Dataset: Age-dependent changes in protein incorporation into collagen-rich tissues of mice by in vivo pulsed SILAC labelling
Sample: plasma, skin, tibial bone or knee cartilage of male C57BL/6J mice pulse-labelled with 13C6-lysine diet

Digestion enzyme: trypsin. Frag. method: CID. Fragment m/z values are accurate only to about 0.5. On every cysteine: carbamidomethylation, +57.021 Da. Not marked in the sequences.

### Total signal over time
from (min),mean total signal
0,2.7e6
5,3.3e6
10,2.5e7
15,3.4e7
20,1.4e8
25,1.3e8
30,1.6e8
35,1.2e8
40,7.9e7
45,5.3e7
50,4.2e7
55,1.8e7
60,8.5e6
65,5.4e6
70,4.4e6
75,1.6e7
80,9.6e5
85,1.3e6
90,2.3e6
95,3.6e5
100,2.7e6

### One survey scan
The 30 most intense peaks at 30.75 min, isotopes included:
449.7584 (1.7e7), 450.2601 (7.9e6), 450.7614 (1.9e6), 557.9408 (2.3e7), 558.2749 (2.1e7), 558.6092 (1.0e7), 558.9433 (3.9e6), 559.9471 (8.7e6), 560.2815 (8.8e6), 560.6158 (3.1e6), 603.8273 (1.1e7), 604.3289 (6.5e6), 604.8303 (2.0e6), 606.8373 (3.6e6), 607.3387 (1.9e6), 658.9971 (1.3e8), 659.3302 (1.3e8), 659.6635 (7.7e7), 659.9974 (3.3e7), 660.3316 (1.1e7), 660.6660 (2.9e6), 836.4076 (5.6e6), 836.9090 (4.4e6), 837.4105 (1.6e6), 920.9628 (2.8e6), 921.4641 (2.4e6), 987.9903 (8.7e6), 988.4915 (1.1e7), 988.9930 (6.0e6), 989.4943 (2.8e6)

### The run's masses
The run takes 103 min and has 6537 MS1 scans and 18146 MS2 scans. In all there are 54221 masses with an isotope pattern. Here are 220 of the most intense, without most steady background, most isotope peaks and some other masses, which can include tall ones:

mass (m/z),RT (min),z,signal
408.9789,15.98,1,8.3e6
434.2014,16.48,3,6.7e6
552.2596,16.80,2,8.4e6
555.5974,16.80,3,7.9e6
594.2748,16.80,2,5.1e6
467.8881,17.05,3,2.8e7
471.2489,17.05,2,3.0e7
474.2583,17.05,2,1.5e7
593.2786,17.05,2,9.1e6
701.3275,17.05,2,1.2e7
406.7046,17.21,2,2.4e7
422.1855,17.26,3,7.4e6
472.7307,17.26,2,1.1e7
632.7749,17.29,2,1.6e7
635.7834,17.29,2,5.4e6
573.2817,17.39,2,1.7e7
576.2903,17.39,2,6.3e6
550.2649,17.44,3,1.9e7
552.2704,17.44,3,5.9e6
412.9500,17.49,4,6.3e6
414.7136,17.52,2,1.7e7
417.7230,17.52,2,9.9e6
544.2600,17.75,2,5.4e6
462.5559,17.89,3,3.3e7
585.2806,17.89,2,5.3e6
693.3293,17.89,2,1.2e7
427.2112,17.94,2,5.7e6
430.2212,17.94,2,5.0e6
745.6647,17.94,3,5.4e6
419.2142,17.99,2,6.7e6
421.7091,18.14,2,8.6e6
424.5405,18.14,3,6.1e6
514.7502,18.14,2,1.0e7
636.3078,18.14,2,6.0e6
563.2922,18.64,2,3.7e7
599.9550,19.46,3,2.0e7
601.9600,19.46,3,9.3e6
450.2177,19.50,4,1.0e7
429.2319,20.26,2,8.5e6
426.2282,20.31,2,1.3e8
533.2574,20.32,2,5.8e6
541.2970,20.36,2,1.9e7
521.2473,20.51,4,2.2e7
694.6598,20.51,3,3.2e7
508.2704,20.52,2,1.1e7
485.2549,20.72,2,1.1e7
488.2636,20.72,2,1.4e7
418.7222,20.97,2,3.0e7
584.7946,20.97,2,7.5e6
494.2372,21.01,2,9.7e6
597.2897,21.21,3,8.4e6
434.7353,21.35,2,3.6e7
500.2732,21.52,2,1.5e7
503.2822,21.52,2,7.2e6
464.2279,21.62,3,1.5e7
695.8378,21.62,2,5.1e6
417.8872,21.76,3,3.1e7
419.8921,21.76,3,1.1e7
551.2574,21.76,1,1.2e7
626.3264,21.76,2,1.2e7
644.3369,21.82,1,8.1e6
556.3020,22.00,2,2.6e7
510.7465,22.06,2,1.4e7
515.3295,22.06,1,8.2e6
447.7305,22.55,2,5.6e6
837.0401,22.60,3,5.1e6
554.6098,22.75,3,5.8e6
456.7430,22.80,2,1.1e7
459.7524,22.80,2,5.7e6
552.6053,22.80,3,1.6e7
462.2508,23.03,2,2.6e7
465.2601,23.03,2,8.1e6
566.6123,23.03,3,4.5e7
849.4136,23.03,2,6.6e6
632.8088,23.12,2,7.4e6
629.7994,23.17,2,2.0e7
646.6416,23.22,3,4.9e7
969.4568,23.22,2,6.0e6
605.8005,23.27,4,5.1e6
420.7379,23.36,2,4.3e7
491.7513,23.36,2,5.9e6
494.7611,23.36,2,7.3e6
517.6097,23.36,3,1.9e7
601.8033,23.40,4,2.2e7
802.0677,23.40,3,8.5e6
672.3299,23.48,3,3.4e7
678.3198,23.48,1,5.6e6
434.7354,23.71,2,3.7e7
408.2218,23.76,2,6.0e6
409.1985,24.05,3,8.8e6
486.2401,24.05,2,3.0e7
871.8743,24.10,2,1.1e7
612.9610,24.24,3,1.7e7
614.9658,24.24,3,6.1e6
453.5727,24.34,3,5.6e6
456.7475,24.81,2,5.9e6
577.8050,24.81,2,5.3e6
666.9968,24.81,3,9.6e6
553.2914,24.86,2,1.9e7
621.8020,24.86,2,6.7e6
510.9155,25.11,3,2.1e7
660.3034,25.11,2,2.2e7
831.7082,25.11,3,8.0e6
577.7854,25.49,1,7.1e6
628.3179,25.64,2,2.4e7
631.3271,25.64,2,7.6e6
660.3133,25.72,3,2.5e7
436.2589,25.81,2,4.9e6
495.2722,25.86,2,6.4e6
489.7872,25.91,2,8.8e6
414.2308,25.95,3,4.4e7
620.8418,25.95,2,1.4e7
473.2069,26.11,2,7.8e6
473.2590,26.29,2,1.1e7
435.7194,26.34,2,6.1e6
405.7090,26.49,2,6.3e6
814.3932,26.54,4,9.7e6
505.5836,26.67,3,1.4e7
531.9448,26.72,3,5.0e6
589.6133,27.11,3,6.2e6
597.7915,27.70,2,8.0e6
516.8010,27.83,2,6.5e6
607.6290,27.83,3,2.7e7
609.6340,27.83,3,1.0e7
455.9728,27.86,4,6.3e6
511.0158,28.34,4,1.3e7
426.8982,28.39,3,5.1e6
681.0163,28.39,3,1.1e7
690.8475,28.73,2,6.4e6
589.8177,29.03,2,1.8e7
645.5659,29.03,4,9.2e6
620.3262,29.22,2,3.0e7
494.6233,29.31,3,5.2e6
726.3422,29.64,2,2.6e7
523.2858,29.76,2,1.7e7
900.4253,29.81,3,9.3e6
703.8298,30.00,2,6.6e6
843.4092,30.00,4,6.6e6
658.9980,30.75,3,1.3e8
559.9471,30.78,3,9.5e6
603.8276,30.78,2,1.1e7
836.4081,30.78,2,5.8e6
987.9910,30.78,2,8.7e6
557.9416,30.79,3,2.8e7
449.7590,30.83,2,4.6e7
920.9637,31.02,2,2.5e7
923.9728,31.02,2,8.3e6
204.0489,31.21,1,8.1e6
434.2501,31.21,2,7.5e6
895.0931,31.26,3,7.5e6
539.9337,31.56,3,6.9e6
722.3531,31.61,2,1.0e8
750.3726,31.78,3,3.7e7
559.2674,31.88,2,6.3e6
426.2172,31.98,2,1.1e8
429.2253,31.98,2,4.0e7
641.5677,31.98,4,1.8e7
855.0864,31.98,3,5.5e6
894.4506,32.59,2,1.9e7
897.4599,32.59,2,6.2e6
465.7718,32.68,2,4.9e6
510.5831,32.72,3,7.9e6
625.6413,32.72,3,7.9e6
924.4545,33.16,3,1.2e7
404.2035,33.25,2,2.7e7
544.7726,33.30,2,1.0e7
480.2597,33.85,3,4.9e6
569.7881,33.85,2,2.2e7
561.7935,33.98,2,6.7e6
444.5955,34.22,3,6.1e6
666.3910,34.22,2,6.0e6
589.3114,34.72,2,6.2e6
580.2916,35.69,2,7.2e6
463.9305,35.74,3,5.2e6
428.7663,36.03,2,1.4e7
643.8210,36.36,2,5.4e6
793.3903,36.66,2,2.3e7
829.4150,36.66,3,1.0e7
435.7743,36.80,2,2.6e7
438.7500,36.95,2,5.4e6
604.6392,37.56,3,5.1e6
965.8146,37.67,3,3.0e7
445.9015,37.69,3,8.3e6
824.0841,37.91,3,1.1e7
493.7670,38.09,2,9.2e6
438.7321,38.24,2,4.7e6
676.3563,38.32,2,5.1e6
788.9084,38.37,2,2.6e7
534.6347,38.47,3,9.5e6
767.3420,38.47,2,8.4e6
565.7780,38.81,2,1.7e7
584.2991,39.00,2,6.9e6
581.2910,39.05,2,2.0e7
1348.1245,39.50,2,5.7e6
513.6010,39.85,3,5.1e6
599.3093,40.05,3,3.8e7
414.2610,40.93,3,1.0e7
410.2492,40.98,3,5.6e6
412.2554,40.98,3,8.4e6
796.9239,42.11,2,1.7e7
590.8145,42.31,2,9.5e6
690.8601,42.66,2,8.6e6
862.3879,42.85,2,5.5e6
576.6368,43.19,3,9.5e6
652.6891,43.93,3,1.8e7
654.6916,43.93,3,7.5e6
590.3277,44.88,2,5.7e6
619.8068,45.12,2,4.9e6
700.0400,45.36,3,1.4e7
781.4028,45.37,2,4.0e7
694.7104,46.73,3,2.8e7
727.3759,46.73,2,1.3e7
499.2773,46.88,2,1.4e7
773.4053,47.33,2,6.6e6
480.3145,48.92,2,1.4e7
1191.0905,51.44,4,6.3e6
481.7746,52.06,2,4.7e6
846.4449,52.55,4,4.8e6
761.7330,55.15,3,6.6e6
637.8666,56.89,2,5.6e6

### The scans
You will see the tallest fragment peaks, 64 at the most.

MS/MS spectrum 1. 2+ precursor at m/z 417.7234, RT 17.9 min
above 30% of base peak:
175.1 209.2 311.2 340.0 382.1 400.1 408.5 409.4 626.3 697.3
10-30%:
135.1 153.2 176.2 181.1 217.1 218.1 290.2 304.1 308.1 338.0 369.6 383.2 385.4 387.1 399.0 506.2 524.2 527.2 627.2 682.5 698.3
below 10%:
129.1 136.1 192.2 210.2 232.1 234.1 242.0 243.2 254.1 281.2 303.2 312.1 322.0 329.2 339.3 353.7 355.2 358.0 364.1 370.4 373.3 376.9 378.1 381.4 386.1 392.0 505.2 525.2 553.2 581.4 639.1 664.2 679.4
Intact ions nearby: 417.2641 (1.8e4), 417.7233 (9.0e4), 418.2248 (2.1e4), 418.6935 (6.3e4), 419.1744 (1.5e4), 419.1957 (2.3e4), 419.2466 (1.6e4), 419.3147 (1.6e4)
Best hit: HAVSEGTK(+6), 99%
Annotation: 135.1 (y1-H2O) | 153.2 (y1) | 181.1 (a2) | 209.2 (b2) | 254.1 (y2) | 290.2 (b3-H2O) | 308.1 (b3) | 311.2 (y3) | 408.5 (prec-H2O++) | 506.2 (b5-H2O) | 524.2 (b5) | 525.2 (b5 M+1) | 527.2 (y5) | 553.2 (a6) | 581.4 (b6) | 626.3 (y6) | 627.2 (y6 M+1) | 664.2 (b7-H2O) | 679.4 (y7-H2O) | 697.3 (y7) | 698.3 (y7 M+1)

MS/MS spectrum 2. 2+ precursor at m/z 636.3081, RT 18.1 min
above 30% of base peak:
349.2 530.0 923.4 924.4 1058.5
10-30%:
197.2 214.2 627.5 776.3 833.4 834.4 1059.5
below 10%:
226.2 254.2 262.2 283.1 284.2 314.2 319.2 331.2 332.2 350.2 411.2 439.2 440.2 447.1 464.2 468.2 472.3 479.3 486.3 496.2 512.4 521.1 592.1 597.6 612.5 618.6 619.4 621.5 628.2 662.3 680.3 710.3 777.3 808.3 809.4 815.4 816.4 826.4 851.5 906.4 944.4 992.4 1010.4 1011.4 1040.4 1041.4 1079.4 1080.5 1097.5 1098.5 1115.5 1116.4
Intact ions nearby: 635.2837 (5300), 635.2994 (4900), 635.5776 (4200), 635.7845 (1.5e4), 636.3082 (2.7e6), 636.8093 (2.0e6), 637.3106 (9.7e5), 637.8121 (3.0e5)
Best hit: GRPQGPSQDSSR, 99%
Annotation: 197.2 (b2-NH3) | 214.2 (b2) | 262.2 (y2) | 283.1 (a3) | 349.2 (y3) | 350.2 (y3 M+1) | 411.2 (a4) | 439.2 (b4) | 440.2 (b4 M+1) | 447.1 (y4-NH3) | 464.2 (y4) | 468.2 (a5) | 479.3 (b5-NH3) | 496.2 (b5) | 530.0 (y10++) | 592.1 (y5) | 627.5 (prec-H2O++) | 680.3 (b7) | 776.3 (y7) | 777.3 (y7 M+1) | 808.3 (b8) | 809.4 (b8 M+1) | 815.4 (y8-H2O) | 816.4 (y8-NH3) | 833.4 (y8) | 834.4 (y8 M+1) | 906.4 (b9-NH3) | 923.4 (b9) | 924.4 (b9 M+1) | 944.4 (y9-NH3) | 992.4 (b10-H2O) | 1010.4 (b10) | 1011.4 (b10 M+1) | 1040.4 (y10-H2O) | 1041.4 (y10-NH3) | 1058.5 (y10) | 1059.5 (y10 M+1) | 1079.4 (b11-H2O) | 1097.5 (b11) | 1098.5 (b11 M+1)

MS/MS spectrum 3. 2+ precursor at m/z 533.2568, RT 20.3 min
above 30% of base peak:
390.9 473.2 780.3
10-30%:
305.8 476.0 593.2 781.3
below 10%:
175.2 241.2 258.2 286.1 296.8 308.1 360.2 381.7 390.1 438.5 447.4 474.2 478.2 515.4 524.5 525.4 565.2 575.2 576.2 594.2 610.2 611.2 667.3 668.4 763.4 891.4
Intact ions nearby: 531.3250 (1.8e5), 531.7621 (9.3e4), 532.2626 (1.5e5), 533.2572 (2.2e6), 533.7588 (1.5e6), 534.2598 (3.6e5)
Best hit: DGLP(ox)GHP(ox)GQR, 90%
Annotation: 258.2 (a3) | 305.8 (y5++) | 390.9 (y7++) | 447.4 (y8++) | 473.2 (y4) | 474.2 (y4 M+1) | 476.0 (y9++) | 565.2 (a6) | 575.2 (b6-H2O) | 593.2 (b6) | 594.2 (b6 M+1) | 610.2 (y5) | 611.2 (y5 M+1) | 667.3 (y6) | 668.4 (y6 M+1) | 780.3 (y7) | 781.3 (y7 M+1) | 891.4 (b9)

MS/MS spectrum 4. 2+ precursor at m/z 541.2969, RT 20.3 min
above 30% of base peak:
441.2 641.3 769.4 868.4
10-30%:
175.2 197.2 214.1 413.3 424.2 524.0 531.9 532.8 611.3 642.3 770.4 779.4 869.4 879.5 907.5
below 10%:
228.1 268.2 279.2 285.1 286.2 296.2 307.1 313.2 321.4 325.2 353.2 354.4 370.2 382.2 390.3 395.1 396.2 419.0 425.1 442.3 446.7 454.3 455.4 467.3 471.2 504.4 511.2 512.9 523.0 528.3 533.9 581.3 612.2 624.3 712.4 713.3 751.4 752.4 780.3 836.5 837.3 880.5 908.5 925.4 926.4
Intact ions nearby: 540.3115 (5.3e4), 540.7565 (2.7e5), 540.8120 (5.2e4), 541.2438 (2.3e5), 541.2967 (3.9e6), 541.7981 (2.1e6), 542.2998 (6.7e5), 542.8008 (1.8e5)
Best hit: GRVGAP(ox)GPAGAR, 90%
Annotation: 175.2 (y1) | 197.2 (b2-NH3) | 214.1 (b2) | 228.1 (y2-H2O) | 286.2 (y3-NH3) | 296.2 (b3-NH3) | 313.2 (b3) | 353.2 (b4-NH3) | 370.2 (b4) | 413.3 (a5) | 424.2 (b5-NH3) | 425.1 (b5-NH3 M+1) | 441.2 (b5) | 442.3 (b5 M+1) | 471.2 (y5) | 511.2 (y6-NH3) | 528.3 (y6) | 611.3 (b7) | 612.2 (b7 M+1) | 624.3 (y7-NH3) | 641.3 (y7) | 642.3 (y7 M+1) | 712.4 (y8) | 713.3 (y8 M+1) | 751.4 (a9 or y9-H2O) | 769.4 (y9) | 770.4 (y9 M+1) | 779.4 (b9) | 780.3 (b9 M+1) | 836.5 (b10) | 837.3 (b10 M+1) | 868.4 (y10) | 869.4 (y10 M+1) | 907.5 (b11) | 908.5 (b11 M+1)

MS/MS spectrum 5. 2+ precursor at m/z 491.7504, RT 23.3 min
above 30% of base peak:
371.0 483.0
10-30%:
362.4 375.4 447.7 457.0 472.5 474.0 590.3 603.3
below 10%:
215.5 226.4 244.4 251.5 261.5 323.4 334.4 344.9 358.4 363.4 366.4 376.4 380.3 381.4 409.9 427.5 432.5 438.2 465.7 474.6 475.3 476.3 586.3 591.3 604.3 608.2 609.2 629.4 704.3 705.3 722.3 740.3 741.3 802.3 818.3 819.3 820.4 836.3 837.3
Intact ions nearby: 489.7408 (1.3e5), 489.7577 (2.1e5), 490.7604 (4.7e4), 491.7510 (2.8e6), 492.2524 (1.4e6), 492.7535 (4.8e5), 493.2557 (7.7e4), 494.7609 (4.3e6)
Best hit: ELHLDNNK, 99%
Annotation: 371.0 (y6++) | 375.4 (y3) | 376.4 (y3 M+1) | 380.3 (b3) | 381.4 (b3 M+1) | 427.5 (y7++) | 475.3 (b4-H2O) | 476.3 (b4-H2O M+1) | 483.0 (prec-H2O++) | 590.3 (b5-H2O) | 591.3 (b5-H2O M+1) | 603.3 (y5) | 604.3 (y5 M+1) | 608.2 (b5) | 609.2 (b5 M+1) | 704.3 (b6-H2O) | 740.3 (y6) | 741.3 (y6 M+1) | 818.3 (b7-H2O) | 819.3 (b7-NH3) | 820.4 (b7-NH3 M+1) | 836.3 (b7)

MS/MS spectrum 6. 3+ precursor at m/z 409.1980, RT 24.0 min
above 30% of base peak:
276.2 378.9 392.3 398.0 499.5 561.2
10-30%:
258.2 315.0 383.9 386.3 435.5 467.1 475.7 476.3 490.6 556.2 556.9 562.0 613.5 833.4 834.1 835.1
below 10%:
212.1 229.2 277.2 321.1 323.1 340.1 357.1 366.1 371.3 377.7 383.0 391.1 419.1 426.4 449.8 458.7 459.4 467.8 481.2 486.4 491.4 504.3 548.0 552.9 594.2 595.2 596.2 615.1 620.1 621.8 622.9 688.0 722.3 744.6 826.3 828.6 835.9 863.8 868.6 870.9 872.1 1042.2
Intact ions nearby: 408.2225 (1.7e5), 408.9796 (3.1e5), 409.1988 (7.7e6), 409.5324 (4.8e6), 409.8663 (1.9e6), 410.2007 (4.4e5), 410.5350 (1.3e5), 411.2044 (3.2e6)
Best hit: NNQIDHIDEK, 99%
Annotation: 229.2 (b2) | 258.2 (y2-H2O) | 276.2 (y2) | 321.1 (y5++) | 340.1 (b3-NH3) | 357.1 (b3) | 378.9 (y6++) | 391.1 (y3) | 435.5 (y7++) | 467.1 (b8-NH3++ or b8-H2O++) | 475.7 (b8++) | 499.5 (y8++) | 504.3 (y4) | 556.2 (y9++) | 722.3 (b6)

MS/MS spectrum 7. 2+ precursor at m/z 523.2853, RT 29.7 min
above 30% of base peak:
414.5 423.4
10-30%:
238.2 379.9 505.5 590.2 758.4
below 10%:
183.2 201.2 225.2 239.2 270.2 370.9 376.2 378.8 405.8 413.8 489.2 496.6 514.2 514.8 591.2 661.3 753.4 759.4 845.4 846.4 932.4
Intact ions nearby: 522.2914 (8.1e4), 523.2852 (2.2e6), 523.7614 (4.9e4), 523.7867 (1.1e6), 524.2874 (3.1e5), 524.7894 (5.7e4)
Best hit: LSSPATLNSR, 99%
Annotation: 201.2 (b2) | 270.2 (b3-H2O) | 370.9 (y7-H2O++) | 376.2 (y3) | 379.9 (y7++) | 414.5 (y8-H2O++) | 423.4 (y8++) | 489.2 (y4) | 514.2 (prec-H2O++) | 590.2 (y5) | 591.2 (y5 M+1) | 661.3 (y6) | 758.4 (y7) | 759.4 (y7 M+1) | 845.4 (y8) | 846.4 (y8 M+1)

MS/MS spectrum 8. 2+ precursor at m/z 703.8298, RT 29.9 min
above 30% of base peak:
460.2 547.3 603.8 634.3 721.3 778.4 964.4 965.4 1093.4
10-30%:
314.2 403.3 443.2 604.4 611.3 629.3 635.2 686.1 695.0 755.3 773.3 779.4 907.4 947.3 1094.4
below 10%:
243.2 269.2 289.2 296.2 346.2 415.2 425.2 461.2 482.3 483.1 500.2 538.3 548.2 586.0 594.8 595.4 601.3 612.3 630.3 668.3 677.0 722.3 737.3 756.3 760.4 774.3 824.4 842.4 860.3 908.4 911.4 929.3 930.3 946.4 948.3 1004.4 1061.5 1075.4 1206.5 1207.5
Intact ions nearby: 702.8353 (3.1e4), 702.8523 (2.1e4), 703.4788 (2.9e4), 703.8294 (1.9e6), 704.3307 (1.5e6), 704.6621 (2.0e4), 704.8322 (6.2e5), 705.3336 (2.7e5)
Best hit: SLLEGEGSSSGGGGGR, 99%
Annotation: 289.2 (y3) | 296.2 (b3-H2O) | 314.2 (b3) | 346.2 (y4) | 403.3 (y5) | 415.2 (a4) | 425.2 (b4-H2O) | 443.2 (b4) | 460.2 (y6) | 461.2 (y6 M+1) | 482.3 (b5-H2O) | 500.2 (b5) | 547.3 (y7) | 548.2 (y7 M+1) | 594.8 (y14-H2O++) | 601.3 (a6) | 603.8 (y14++) | 611.3 (b6-H2O) | 629.3 (b6) | 630.3 (b6 M+1) | 634.3 (y8) | 635.2 (y8 M+1) | 668.3 (b7-H2O) | 695.0 (prec-H2O++) | 721.3 (y9) | 722.3 (y9 M+1) | 755.3 (b8-H2O) | 760.4 (y10-H2O) | 773.3 (b8) | 774.3 (b8 M+1) | 778.4 (y10) | 779.4 (y10 M+1) | 842.4 (b9-H2O) | 860.3 (b9) | 907.4 (y11) | 908.4 (y11 M+1) | 929.3 (b10-H2O) | 930.3 (b10-H2O M+1) | 946.4 (y12-H2O) | 947.3 (b10 or y12-NH3) | 964.4 (y12) | 965.4 (y12 M+1) | 1004.4 (b11) | 1061.5 (b12) | 1075.4 (y13-H2O) | 1093.4 (y13) | 1094.4 (y13 M+1) | 1206.5 (y14) | 1207.5 (y14 M+1)

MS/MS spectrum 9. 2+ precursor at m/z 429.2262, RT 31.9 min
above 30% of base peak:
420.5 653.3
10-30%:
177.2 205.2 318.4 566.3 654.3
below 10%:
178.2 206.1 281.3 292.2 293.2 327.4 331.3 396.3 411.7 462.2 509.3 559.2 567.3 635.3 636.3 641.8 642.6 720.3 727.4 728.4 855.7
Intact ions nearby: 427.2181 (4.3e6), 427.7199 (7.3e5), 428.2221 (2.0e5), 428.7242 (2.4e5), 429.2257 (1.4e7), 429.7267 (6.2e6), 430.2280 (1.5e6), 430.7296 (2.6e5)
Best hit: GFSGLDGAK(+6), 99%
Annotation: 177.2 (a2) | 205.2 (b2) | 281.3 (y3) | 292.2 (b3) | 318.4 (y7-H2O++) | 327.4 (y7++) | 396.3 (y4) | 420.5 (prec-H2O++) | 462.2 (b5) | 509.3 (y5) | 566.3 (y6) | 567.3 (y6 M+1) | 635.3 (y7-H2O) | 653.3 (y7) | 654.3 (y7 M+1)

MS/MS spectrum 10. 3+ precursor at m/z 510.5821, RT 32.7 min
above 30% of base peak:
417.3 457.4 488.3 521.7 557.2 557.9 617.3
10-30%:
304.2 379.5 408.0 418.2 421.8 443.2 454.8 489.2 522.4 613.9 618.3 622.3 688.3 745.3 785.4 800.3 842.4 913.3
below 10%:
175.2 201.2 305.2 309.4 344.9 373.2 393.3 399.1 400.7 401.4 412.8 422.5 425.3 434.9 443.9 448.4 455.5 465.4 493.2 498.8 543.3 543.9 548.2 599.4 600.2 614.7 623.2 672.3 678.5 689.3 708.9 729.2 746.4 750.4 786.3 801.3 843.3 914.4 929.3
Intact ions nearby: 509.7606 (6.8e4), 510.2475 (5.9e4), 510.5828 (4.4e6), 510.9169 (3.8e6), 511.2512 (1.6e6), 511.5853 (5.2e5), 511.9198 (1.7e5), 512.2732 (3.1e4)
Best hit: IGGHGAEYGAEALER, 90%; alternatively VGGHAAEYGAEALER, 5%
Annotation for the first candidate: 175.2 (y1) | 304.2 (y2) | 344.9 (y6++) | 373.2 (y7++) | 393.3 (b8++) | 417.3 (y3) | 418.2 (y3 M+1) | 421.8 (b9++) | 454.8 (y8++) | 457.4 (b10++) | 488.3 (y4) | 489.2 (y4 M+1) | 493.2 (b6) | 521.7 (b11++) | 557.2 (b12++) | 599.4 (y5-H2O) | 613.9 (b13++) | 617.3 (y5) | 618.3 (y5 M+1) | 622.3 (b7) | 623.2 (b7 M+1) | 678.5 (b14++) | 688.3 (y6) | 689.3 (y6 M+1) | 708.9 (y14++) | 745.3 (y7) | 746.4 (y7 M+1) | 785.4 (b8) | 786.3 (b8 M+1) | 842.4 (b9) | 843.3 (b9 M+1) | 913.3 (b10) | 914.4 (b10 M+1)

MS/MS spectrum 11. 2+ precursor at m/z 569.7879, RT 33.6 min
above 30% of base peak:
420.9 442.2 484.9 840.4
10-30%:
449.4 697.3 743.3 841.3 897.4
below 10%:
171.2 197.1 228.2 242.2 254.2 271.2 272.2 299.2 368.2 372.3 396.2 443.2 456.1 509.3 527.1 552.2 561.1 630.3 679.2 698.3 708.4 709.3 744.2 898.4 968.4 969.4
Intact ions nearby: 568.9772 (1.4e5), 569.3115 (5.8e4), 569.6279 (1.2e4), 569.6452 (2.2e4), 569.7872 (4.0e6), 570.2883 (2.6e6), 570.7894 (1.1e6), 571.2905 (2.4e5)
Best hit: GLAGPP(ox)GMP(ox)GPR, 75%
Annotation: 242.2 (b3) | 254.2 (y2-H2O) | 271.2 (a4) | 272.2 (y2) | 299.2 (b4) | 368.2 (a5) | 396.2 (b5) | 420.9 (y8++) | 442.2 (y4) | 443.2 (y4 M+1) | 449.4 (y9++) | 484.9 (y10++) | 509.3 (b6) | 630.3 (y6) | 679.2 (b8-H2O) | 697.3 (b8) | 698.3 (b8 M+1) | 743.3 (y7) | 744.2 (y7 M+1) | 840.4 (y8) | 841.3 (y8 M+1) | 897.4 (y9) | 898.4 (y9 M+1) | 968.4 (y10) | 969.4 (y10 M+1)

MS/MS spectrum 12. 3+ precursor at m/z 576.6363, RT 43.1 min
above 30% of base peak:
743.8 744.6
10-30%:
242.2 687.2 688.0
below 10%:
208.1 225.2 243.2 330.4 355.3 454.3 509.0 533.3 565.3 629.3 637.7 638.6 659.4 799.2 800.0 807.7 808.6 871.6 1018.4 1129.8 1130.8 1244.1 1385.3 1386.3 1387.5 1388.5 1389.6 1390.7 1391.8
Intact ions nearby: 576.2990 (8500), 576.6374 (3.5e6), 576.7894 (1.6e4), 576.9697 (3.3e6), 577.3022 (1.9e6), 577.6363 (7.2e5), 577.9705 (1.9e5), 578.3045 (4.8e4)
Best hit: IQLVEEELDRAQER, 90%
Annotation: 225.2 (b2-NH3) | 242.2 (b2) | 355.3 (b3) | 454.3 (b4) | 565.3 (b5-H2O) | 637.7 (y10++) | 659.4 (y5) | 687.2 (y11++) | 743.8 (y12++) | 807.7 (y13++)

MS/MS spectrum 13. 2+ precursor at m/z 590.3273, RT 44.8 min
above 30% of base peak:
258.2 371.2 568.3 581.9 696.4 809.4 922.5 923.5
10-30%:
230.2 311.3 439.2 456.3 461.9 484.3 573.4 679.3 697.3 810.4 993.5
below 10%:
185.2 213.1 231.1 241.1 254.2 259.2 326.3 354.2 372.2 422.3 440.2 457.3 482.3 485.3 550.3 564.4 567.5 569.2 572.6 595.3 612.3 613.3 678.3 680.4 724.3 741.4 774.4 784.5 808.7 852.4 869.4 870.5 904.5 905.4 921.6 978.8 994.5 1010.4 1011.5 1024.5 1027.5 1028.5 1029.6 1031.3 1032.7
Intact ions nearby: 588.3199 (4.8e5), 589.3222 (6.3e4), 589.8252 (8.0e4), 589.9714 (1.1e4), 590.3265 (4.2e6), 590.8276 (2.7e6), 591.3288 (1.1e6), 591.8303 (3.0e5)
Best hit: WALLQEQGTK(+6), 99%
Annotation: 230.2 (a2) | 254.2 (y2) | 258.2 (b2) | 311.3 (y3) | 371.2 (b3) | 372.2 (b3 M+1) | 422.3 (y4-NH3) | 439.2 (y4) | 440.2 (y4 M+1) | 456.3 (a4) | 461.9 (y8++) | 484.3 (b4) | 485.3 (b4 M+1) | 550.3 (y5-H2O) | 568.3 (y5) | 569.2 (y5 M+1) | 595.3 (b5-NH3) | 612.3 (b5) | 613.3 (b5 M+1) | 678.3 (y6-H2O) | 679.3 (y6-NH3) | 680.4 (y6-NH3 M+1) | 696.4 (y6) | 697.3 (y6 M+1) | 724.3 (b6-NH3) | 741.4 (b6) | 809.4 (y7) | 810.4 (y7 M+1) | 852.4 (b7-NH3) | 869.4 (b7) | 870.5 (b7 M+1) | 904.5 (y8-H2O) | 922.5 (y8) | 923.5 (y8 M+1) | 993.5 (y9) | 994.5 (y9 M+1) | 1010.4 (b9-NH3) | 1011.5 (b9-NH3 M+1) | 1027.5 (b9) | 1028.5 (b9 M+1)

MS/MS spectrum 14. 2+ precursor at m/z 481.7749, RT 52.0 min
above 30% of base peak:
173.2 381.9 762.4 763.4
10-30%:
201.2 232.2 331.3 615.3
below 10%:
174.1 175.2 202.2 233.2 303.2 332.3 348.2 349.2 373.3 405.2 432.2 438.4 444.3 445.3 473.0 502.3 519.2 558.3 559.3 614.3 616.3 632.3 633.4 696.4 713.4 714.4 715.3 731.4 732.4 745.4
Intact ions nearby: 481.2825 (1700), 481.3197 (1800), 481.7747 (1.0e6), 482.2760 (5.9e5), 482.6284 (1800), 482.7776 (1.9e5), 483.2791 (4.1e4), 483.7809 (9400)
Best hit: SIFGNLVGR, 99%
Annotation: 173.2 (a2) | 201.2 (b2) | 232.2 (y2) | 331.3 (y3) | 348.2 (b3) | 381.9 (y7++) | 405.2 (b4) | 444.3 (y4) | 445.3 (y4 M+1) | 473.0 (prec-H2O++) | 502.3 (b5-NH3) | 519.2 (b5) | 558.3 (y5) | 559.3 (y5 M+1) | 614.3 (b6-H2O) | 615.3 (y6) | 616.3 (y6 M+1) | 632.3 (b6) | 633.4 (b6 M+1) | 713.4 (b7-H2O) | 714.4 (b7-NH3) | 715.3 (b7-NH3 M+1) | 731.4 (b7) | 732.4 (b7 M+1) | 762.4 (y7) | 763.4 (y7 M+1)

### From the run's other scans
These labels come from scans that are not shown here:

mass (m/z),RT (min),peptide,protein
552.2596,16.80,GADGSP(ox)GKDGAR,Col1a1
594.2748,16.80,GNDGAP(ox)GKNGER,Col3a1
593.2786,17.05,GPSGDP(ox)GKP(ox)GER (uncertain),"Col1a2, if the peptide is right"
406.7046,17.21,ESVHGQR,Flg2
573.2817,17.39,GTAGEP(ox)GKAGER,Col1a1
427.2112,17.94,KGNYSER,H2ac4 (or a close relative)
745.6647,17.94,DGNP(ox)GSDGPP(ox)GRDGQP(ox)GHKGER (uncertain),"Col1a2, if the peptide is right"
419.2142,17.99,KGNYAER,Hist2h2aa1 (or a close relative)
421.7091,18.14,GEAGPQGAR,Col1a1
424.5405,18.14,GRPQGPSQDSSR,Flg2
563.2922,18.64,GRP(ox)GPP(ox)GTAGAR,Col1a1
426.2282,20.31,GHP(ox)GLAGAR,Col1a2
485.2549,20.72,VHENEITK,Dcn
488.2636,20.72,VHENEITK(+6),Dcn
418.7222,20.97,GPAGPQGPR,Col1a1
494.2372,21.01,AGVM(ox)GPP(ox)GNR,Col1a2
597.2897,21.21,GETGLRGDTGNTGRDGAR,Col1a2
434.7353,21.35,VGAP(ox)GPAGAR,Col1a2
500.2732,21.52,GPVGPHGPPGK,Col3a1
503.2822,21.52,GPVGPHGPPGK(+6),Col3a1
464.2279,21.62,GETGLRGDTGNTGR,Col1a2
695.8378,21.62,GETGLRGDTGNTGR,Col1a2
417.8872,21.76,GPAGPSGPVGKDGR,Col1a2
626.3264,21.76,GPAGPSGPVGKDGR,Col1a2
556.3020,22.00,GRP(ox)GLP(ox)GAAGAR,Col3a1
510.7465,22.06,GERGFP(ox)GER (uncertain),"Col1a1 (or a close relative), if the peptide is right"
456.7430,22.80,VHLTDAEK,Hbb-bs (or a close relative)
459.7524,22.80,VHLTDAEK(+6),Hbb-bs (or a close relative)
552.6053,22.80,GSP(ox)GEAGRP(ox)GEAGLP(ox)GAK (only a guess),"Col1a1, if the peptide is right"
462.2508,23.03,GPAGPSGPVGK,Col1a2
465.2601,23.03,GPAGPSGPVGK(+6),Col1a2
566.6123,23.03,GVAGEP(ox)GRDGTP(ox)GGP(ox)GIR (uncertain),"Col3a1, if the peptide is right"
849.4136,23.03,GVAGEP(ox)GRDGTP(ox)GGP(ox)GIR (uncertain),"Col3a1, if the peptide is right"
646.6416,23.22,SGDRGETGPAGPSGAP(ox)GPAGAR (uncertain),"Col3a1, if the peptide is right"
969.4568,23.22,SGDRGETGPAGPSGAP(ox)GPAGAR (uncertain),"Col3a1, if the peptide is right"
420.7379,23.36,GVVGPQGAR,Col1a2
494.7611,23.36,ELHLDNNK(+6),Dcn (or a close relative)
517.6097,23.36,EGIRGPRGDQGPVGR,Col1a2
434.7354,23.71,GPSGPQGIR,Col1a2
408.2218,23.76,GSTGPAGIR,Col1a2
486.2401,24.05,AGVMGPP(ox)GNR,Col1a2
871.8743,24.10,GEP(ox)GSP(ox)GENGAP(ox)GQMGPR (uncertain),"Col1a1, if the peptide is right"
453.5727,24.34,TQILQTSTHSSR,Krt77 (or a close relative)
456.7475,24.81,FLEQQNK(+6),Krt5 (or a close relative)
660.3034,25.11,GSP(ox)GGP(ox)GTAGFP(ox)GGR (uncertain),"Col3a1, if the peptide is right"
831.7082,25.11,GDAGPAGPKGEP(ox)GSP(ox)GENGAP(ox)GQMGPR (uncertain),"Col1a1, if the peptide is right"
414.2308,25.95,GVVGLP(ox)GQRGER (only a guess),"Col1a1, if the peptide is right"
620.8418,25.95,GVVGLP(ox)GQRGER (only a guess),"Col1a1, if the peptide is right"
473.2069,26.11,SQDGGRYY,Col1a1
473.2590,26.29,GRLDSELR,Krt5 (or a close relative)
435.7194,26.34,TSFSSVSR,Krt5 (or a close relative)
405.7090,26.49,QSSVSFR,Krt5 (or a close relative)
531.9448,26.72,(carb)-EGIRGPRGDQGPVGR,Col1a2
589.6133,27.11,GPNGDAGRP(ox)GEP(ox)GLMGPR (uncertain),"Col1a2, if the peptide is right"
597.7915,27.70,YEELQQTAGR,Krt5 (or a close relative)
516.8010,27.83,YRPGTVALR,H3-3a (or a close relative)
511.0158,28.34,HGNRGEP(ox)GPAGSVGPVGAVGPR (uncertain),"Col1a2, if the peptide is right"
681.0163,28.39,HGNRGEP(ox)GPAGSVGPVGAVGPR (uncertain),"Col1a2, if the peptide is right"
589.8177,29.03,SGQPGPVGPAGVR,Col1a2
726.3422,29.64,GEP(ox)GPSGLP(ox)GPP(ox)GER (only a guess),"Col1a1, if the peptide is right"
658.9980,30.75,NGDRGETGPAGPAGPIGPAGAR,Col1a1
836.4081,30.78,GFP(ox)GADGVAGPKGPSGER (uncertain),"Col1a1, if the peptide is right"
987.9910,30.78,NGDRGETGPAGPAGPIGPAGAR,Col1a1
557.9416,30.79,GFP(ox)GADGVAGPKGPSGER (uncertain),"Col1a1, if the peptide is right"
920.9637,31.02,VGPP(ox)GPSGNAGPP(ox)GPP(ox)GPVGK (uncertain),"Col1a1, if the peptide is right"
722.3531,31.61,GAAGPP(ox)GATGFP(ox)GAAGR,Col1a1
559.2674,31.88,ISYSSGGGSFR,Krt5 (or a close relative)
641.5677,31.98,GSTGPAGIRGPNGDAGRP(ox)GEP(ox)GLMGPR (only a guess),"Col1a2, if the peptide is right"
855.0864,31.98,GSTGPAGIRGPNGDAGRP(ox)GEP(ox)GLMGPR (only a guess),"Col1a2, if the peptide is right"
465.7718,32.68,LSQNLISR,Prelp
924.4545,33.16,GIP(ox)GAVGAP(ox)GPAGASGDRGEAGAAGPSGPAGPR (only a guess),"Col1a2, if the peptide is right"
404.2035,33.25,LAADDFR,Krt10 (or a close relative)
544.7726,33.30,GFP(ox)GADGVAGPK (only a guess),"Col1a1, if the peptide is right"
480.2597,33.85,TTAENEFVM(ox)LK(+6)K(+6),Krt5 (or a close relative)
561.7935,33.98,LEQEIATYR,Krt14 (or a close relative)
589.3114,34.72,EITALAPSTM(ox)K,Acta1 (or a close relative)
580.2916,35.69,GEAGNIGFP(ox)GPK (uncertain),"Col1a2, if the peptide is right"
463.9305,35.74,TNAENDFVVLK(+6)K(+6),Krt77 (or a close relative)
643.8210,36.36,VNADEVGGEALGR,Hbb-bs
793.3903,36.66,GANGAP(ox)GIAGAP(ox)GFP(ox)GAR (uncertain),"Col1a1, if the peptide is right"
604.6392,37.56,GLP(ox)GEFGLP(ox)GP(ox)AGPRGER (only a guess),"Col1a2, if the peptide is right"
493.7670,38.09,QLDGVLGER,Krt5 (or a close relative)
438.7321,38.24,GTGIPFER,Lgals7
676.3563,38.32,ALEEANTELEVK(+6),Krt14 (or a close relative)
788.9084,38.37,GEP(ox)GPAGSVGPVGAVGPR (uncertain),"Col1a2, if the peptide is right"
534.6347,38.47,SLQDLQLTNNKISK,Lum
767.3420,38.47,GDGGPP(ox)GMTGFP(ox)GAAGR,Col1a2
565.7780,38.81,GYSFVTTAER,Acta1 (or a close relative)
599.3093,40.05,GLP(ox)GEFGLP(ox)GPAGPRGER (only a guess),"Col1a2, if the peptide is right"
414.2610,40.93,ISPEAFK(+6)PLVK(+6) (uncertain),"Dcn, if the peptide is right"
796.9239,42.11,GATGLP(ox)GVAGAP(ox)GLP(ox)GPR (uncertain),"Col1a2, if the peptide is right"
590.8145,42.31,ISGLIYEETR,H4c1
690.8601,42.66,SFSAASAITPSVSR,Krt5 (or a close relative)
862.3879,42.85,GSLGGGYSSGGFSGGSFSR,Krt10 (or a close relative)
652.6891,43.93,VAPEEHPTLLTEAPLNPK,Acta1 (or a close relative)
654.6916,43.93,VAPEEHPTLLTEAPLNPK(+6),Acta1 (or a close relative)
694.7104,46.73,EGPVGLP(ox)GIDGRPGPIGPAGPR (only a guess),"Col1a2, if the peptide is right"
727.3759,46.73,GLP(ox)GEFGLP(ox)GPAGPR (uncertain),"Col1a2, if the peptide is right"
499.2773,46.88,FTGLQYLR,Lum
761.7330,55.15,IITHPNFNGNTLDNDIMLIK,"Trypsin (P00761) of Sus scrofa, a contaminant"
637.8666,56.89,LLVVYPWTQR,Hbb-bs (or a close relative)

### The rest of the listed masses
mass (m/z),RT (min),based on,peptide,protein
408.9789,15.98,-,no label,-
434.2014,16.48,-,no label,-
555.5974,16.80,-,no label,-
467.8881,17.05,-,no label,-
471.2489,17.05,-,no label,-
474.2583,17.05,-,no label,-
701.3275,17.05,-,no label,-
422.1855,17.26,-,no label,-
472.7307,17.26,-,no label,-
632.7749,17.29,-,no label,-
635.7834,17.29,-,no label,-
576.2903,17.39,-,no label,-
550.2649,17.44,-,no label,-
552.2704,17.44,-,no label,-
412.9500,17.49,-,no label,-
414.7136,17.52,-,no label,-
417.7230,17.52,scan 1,HAVSEGTK(+6),H2bc4 (or a close relative)
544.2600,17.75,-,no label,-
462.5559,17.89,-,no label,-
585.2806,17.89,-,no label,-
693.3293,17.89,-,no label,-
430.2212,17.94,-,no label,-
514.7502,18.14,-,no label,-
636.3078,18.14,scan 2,GRPQGPSQDSSR,Flg2
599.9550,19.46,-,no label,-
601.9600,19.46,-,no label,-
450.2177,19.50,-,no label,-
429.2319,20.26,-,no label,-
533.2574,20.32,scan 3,DGLP(ox)GHP(ox)GQR,Col5a1 (or a close relative)
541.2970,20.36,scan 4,GRVGAP(ox)GPAGAR,Col1a2
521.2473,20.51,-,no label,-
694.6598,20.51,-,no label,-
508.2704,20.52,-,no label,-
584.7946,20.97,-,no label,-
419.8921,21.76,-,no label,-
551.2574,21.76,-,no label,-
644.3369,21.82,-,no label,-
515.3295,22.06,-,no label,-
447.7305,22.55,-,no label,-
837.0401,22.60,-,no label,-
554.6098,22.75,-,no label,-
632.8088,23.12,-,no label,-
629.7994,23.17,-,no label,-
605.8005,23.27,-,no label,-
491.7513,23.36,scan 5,ELHLDNNK,Dcn (or a close relative)
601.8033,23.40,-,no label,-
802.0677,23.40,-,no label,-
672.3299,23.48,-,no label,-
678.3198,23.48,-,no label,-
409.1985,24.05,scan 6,NNQIDHIDEK,Lum
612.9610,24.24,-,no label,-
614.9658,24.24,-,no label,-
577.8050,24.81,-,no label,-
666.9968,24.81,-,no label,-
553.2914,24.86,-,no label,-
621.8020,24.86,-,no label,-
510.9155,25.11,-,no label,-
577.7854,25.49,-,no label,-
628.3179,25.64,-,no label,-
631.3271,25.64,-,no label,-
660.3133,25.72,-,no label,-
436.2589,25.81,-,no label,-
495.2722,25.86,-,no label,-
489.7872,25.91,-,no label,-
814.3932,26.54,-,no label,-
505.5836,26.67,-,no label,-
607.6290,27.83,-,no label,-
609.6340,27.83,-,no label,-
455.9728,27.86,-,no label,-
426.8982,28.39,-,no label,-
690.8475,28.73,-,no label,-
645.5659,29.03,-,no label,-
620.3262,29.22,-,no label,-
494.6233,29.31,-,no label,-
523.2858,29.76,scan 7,LSSPATLNSR,"Trypsin (P00761) of Sus scrofa, a contaminant"
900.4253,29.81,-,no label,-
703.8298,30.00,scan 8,SLLEGEGSSSGGGGGR,Krt10 (or a close relative)
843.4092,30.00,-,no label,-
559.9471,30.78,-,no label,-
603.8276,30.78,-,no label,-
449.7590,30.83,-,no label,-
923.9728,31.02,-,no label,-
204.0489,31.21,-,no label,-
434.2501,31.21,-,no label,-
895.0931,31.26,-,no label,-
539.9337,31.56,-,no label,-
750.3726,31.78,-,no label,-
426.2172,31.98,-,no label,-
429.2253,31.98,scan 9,GFSGLDGAK(+6),Col1a1
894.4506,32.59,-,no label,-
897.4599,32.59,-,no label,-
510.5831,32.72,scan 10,IGGHGAEYGAEALER,Hba (or a close relative)
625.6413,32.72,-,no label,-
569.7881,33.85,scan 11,GLAGPP(ox)GMP(ox)GPR (uncertain),"Col3a1, if the peptide is right"
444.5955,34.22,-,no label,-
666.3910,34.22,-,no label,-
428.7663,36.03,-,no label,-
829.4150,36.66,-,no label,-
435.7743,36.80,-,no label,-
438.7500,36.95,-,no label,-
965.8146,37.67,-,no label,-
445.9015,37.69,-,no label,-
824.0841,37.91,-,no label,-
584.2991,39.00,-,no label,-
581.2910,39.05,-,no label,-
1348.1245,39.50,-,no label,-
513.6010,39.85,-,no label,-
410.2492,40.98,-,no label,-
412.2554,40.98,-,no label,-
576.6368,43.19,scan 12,IQLVEEELDRAQER,Tpm1 (or a close relative)
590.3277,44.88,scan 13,WALLQEQGTK(+6),Krt5 (or a close relative)
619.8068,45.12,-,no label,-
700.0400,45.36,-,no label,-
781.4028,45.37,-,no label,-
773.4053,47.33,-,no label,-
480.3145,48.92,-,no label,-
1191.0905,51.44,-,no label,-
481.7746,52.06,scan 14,SIFGNLVGR,Krt77 (or a close relative)
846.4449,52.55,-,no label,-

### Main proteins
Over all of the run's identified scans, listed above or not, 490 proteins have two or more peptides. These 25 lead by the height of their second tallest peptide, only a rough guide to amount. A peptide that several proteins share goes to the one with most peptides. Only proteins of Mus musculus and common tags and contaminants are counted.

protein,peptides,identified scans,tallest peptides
"Collagen alpha-1(I) chain (Col1a1, P11087)",105,261,1.3e8 1.0e8 4.4e7
"Collagen alpha-2(I) chain (Col1a2, Q01149)",84,161,1.3e8 4.3e7 3.8e7
"Collagen alpha-1(III) chain (Col3a1, P08121)",69,125,4.9e7 3.0e7 2.6e7
"Actin, alpha skeletal muscle (Acta1, P68134)",41,102,3.8e7 2.2e7 1.8e7
"Trypsin (P00761, Sus scrofa), a common contaminant",8,29,1.1e8 1.9e7 1.7e7
"Decorin (Dcn, P28654)",28,53,1.4e7 1.0e7 7.9e6
"Histone H2B type 1-C/E/G (H2bc4, Q6ZWY9) (or a close relative)",19,34,2.5e7 1.0e7 9.9e6
"Lumican (Lum, P51885)",21,47,1.4e7 9.5e6 8.8e6
"Histone H4 (H4c1, P62806)",12,27,1.1e7 9.5e6 2.9e6
"Keratin, type II cytoskeletal 5 (Krt5, Q922U2)",59,107,1.1e7 9.2e6 8.6e6
"Keratin, type I cytoskeletal 10 (Krt10, P02535)",44,76,2.7e7 8.9e6 8.0e6
"Keratin, type I cytoskeletal 14 (Krt14, Q61781)",44,84,3.0e7 6.7e6 5.1e6
"Histone H2A type 2-A (Hist2h2aa1, Q6GSS7) (or a close relative)",22,35,3.4e7 6.7e6 2.9e6
"Histone H3.3 (H3-3a, P84244) (or a close relative)",8,11,3.1e7 6.5e6 3.8e6
"Filaggrin family member 2 (Flg2, A0AAA9WWH7)",23,34,2.4e7 6.1e6 2.7e6
"Beta-globin (Hbb-bs, A8DUK4)",17,40,1.1e7 5.6e6 5.4e6
"Keratin, type II cytoskeletal 1b (Krt77, Q6IFZ6)",49,92,5.6e6 5.2e6 4.7e6
"Keratin, type I cytoskeletal 15 (Krt15, Q61414)",34,62,4.7e6 4.6e6 3.9e6
"Alpha-1-antitrypsin 1-3 (Serpina1c, Q00896) (or a close relative)",14,23,4.5e6 4.2e6 8.3e5
"Tropomyosin alpha-1 chain (Tpm1, P58771)",42,77,9.5e6 3.6e6 1.8e6
"Actin, cytoplasmic 2 (Actg1, P63260)",12,23,5.3e6 3.4e6 6.3e5
"Myosin-4 (Myh4, Q5SX39)",131,235,3.0e6 2.8e6 2.2e6
"Hemoglobin subunit alpha (Hba, P01942)",9,19,7.9e6 2.8e6 2.0e6
"Galectin (Lgals7, Q9CRB1)",9,12,4.7e6 2.8e6 2.6e6
"Myosin light chain 1/3, skeletal muscle isoform (Myl1, P05977)",22,45,2.6e6 2.2e6 1.8e6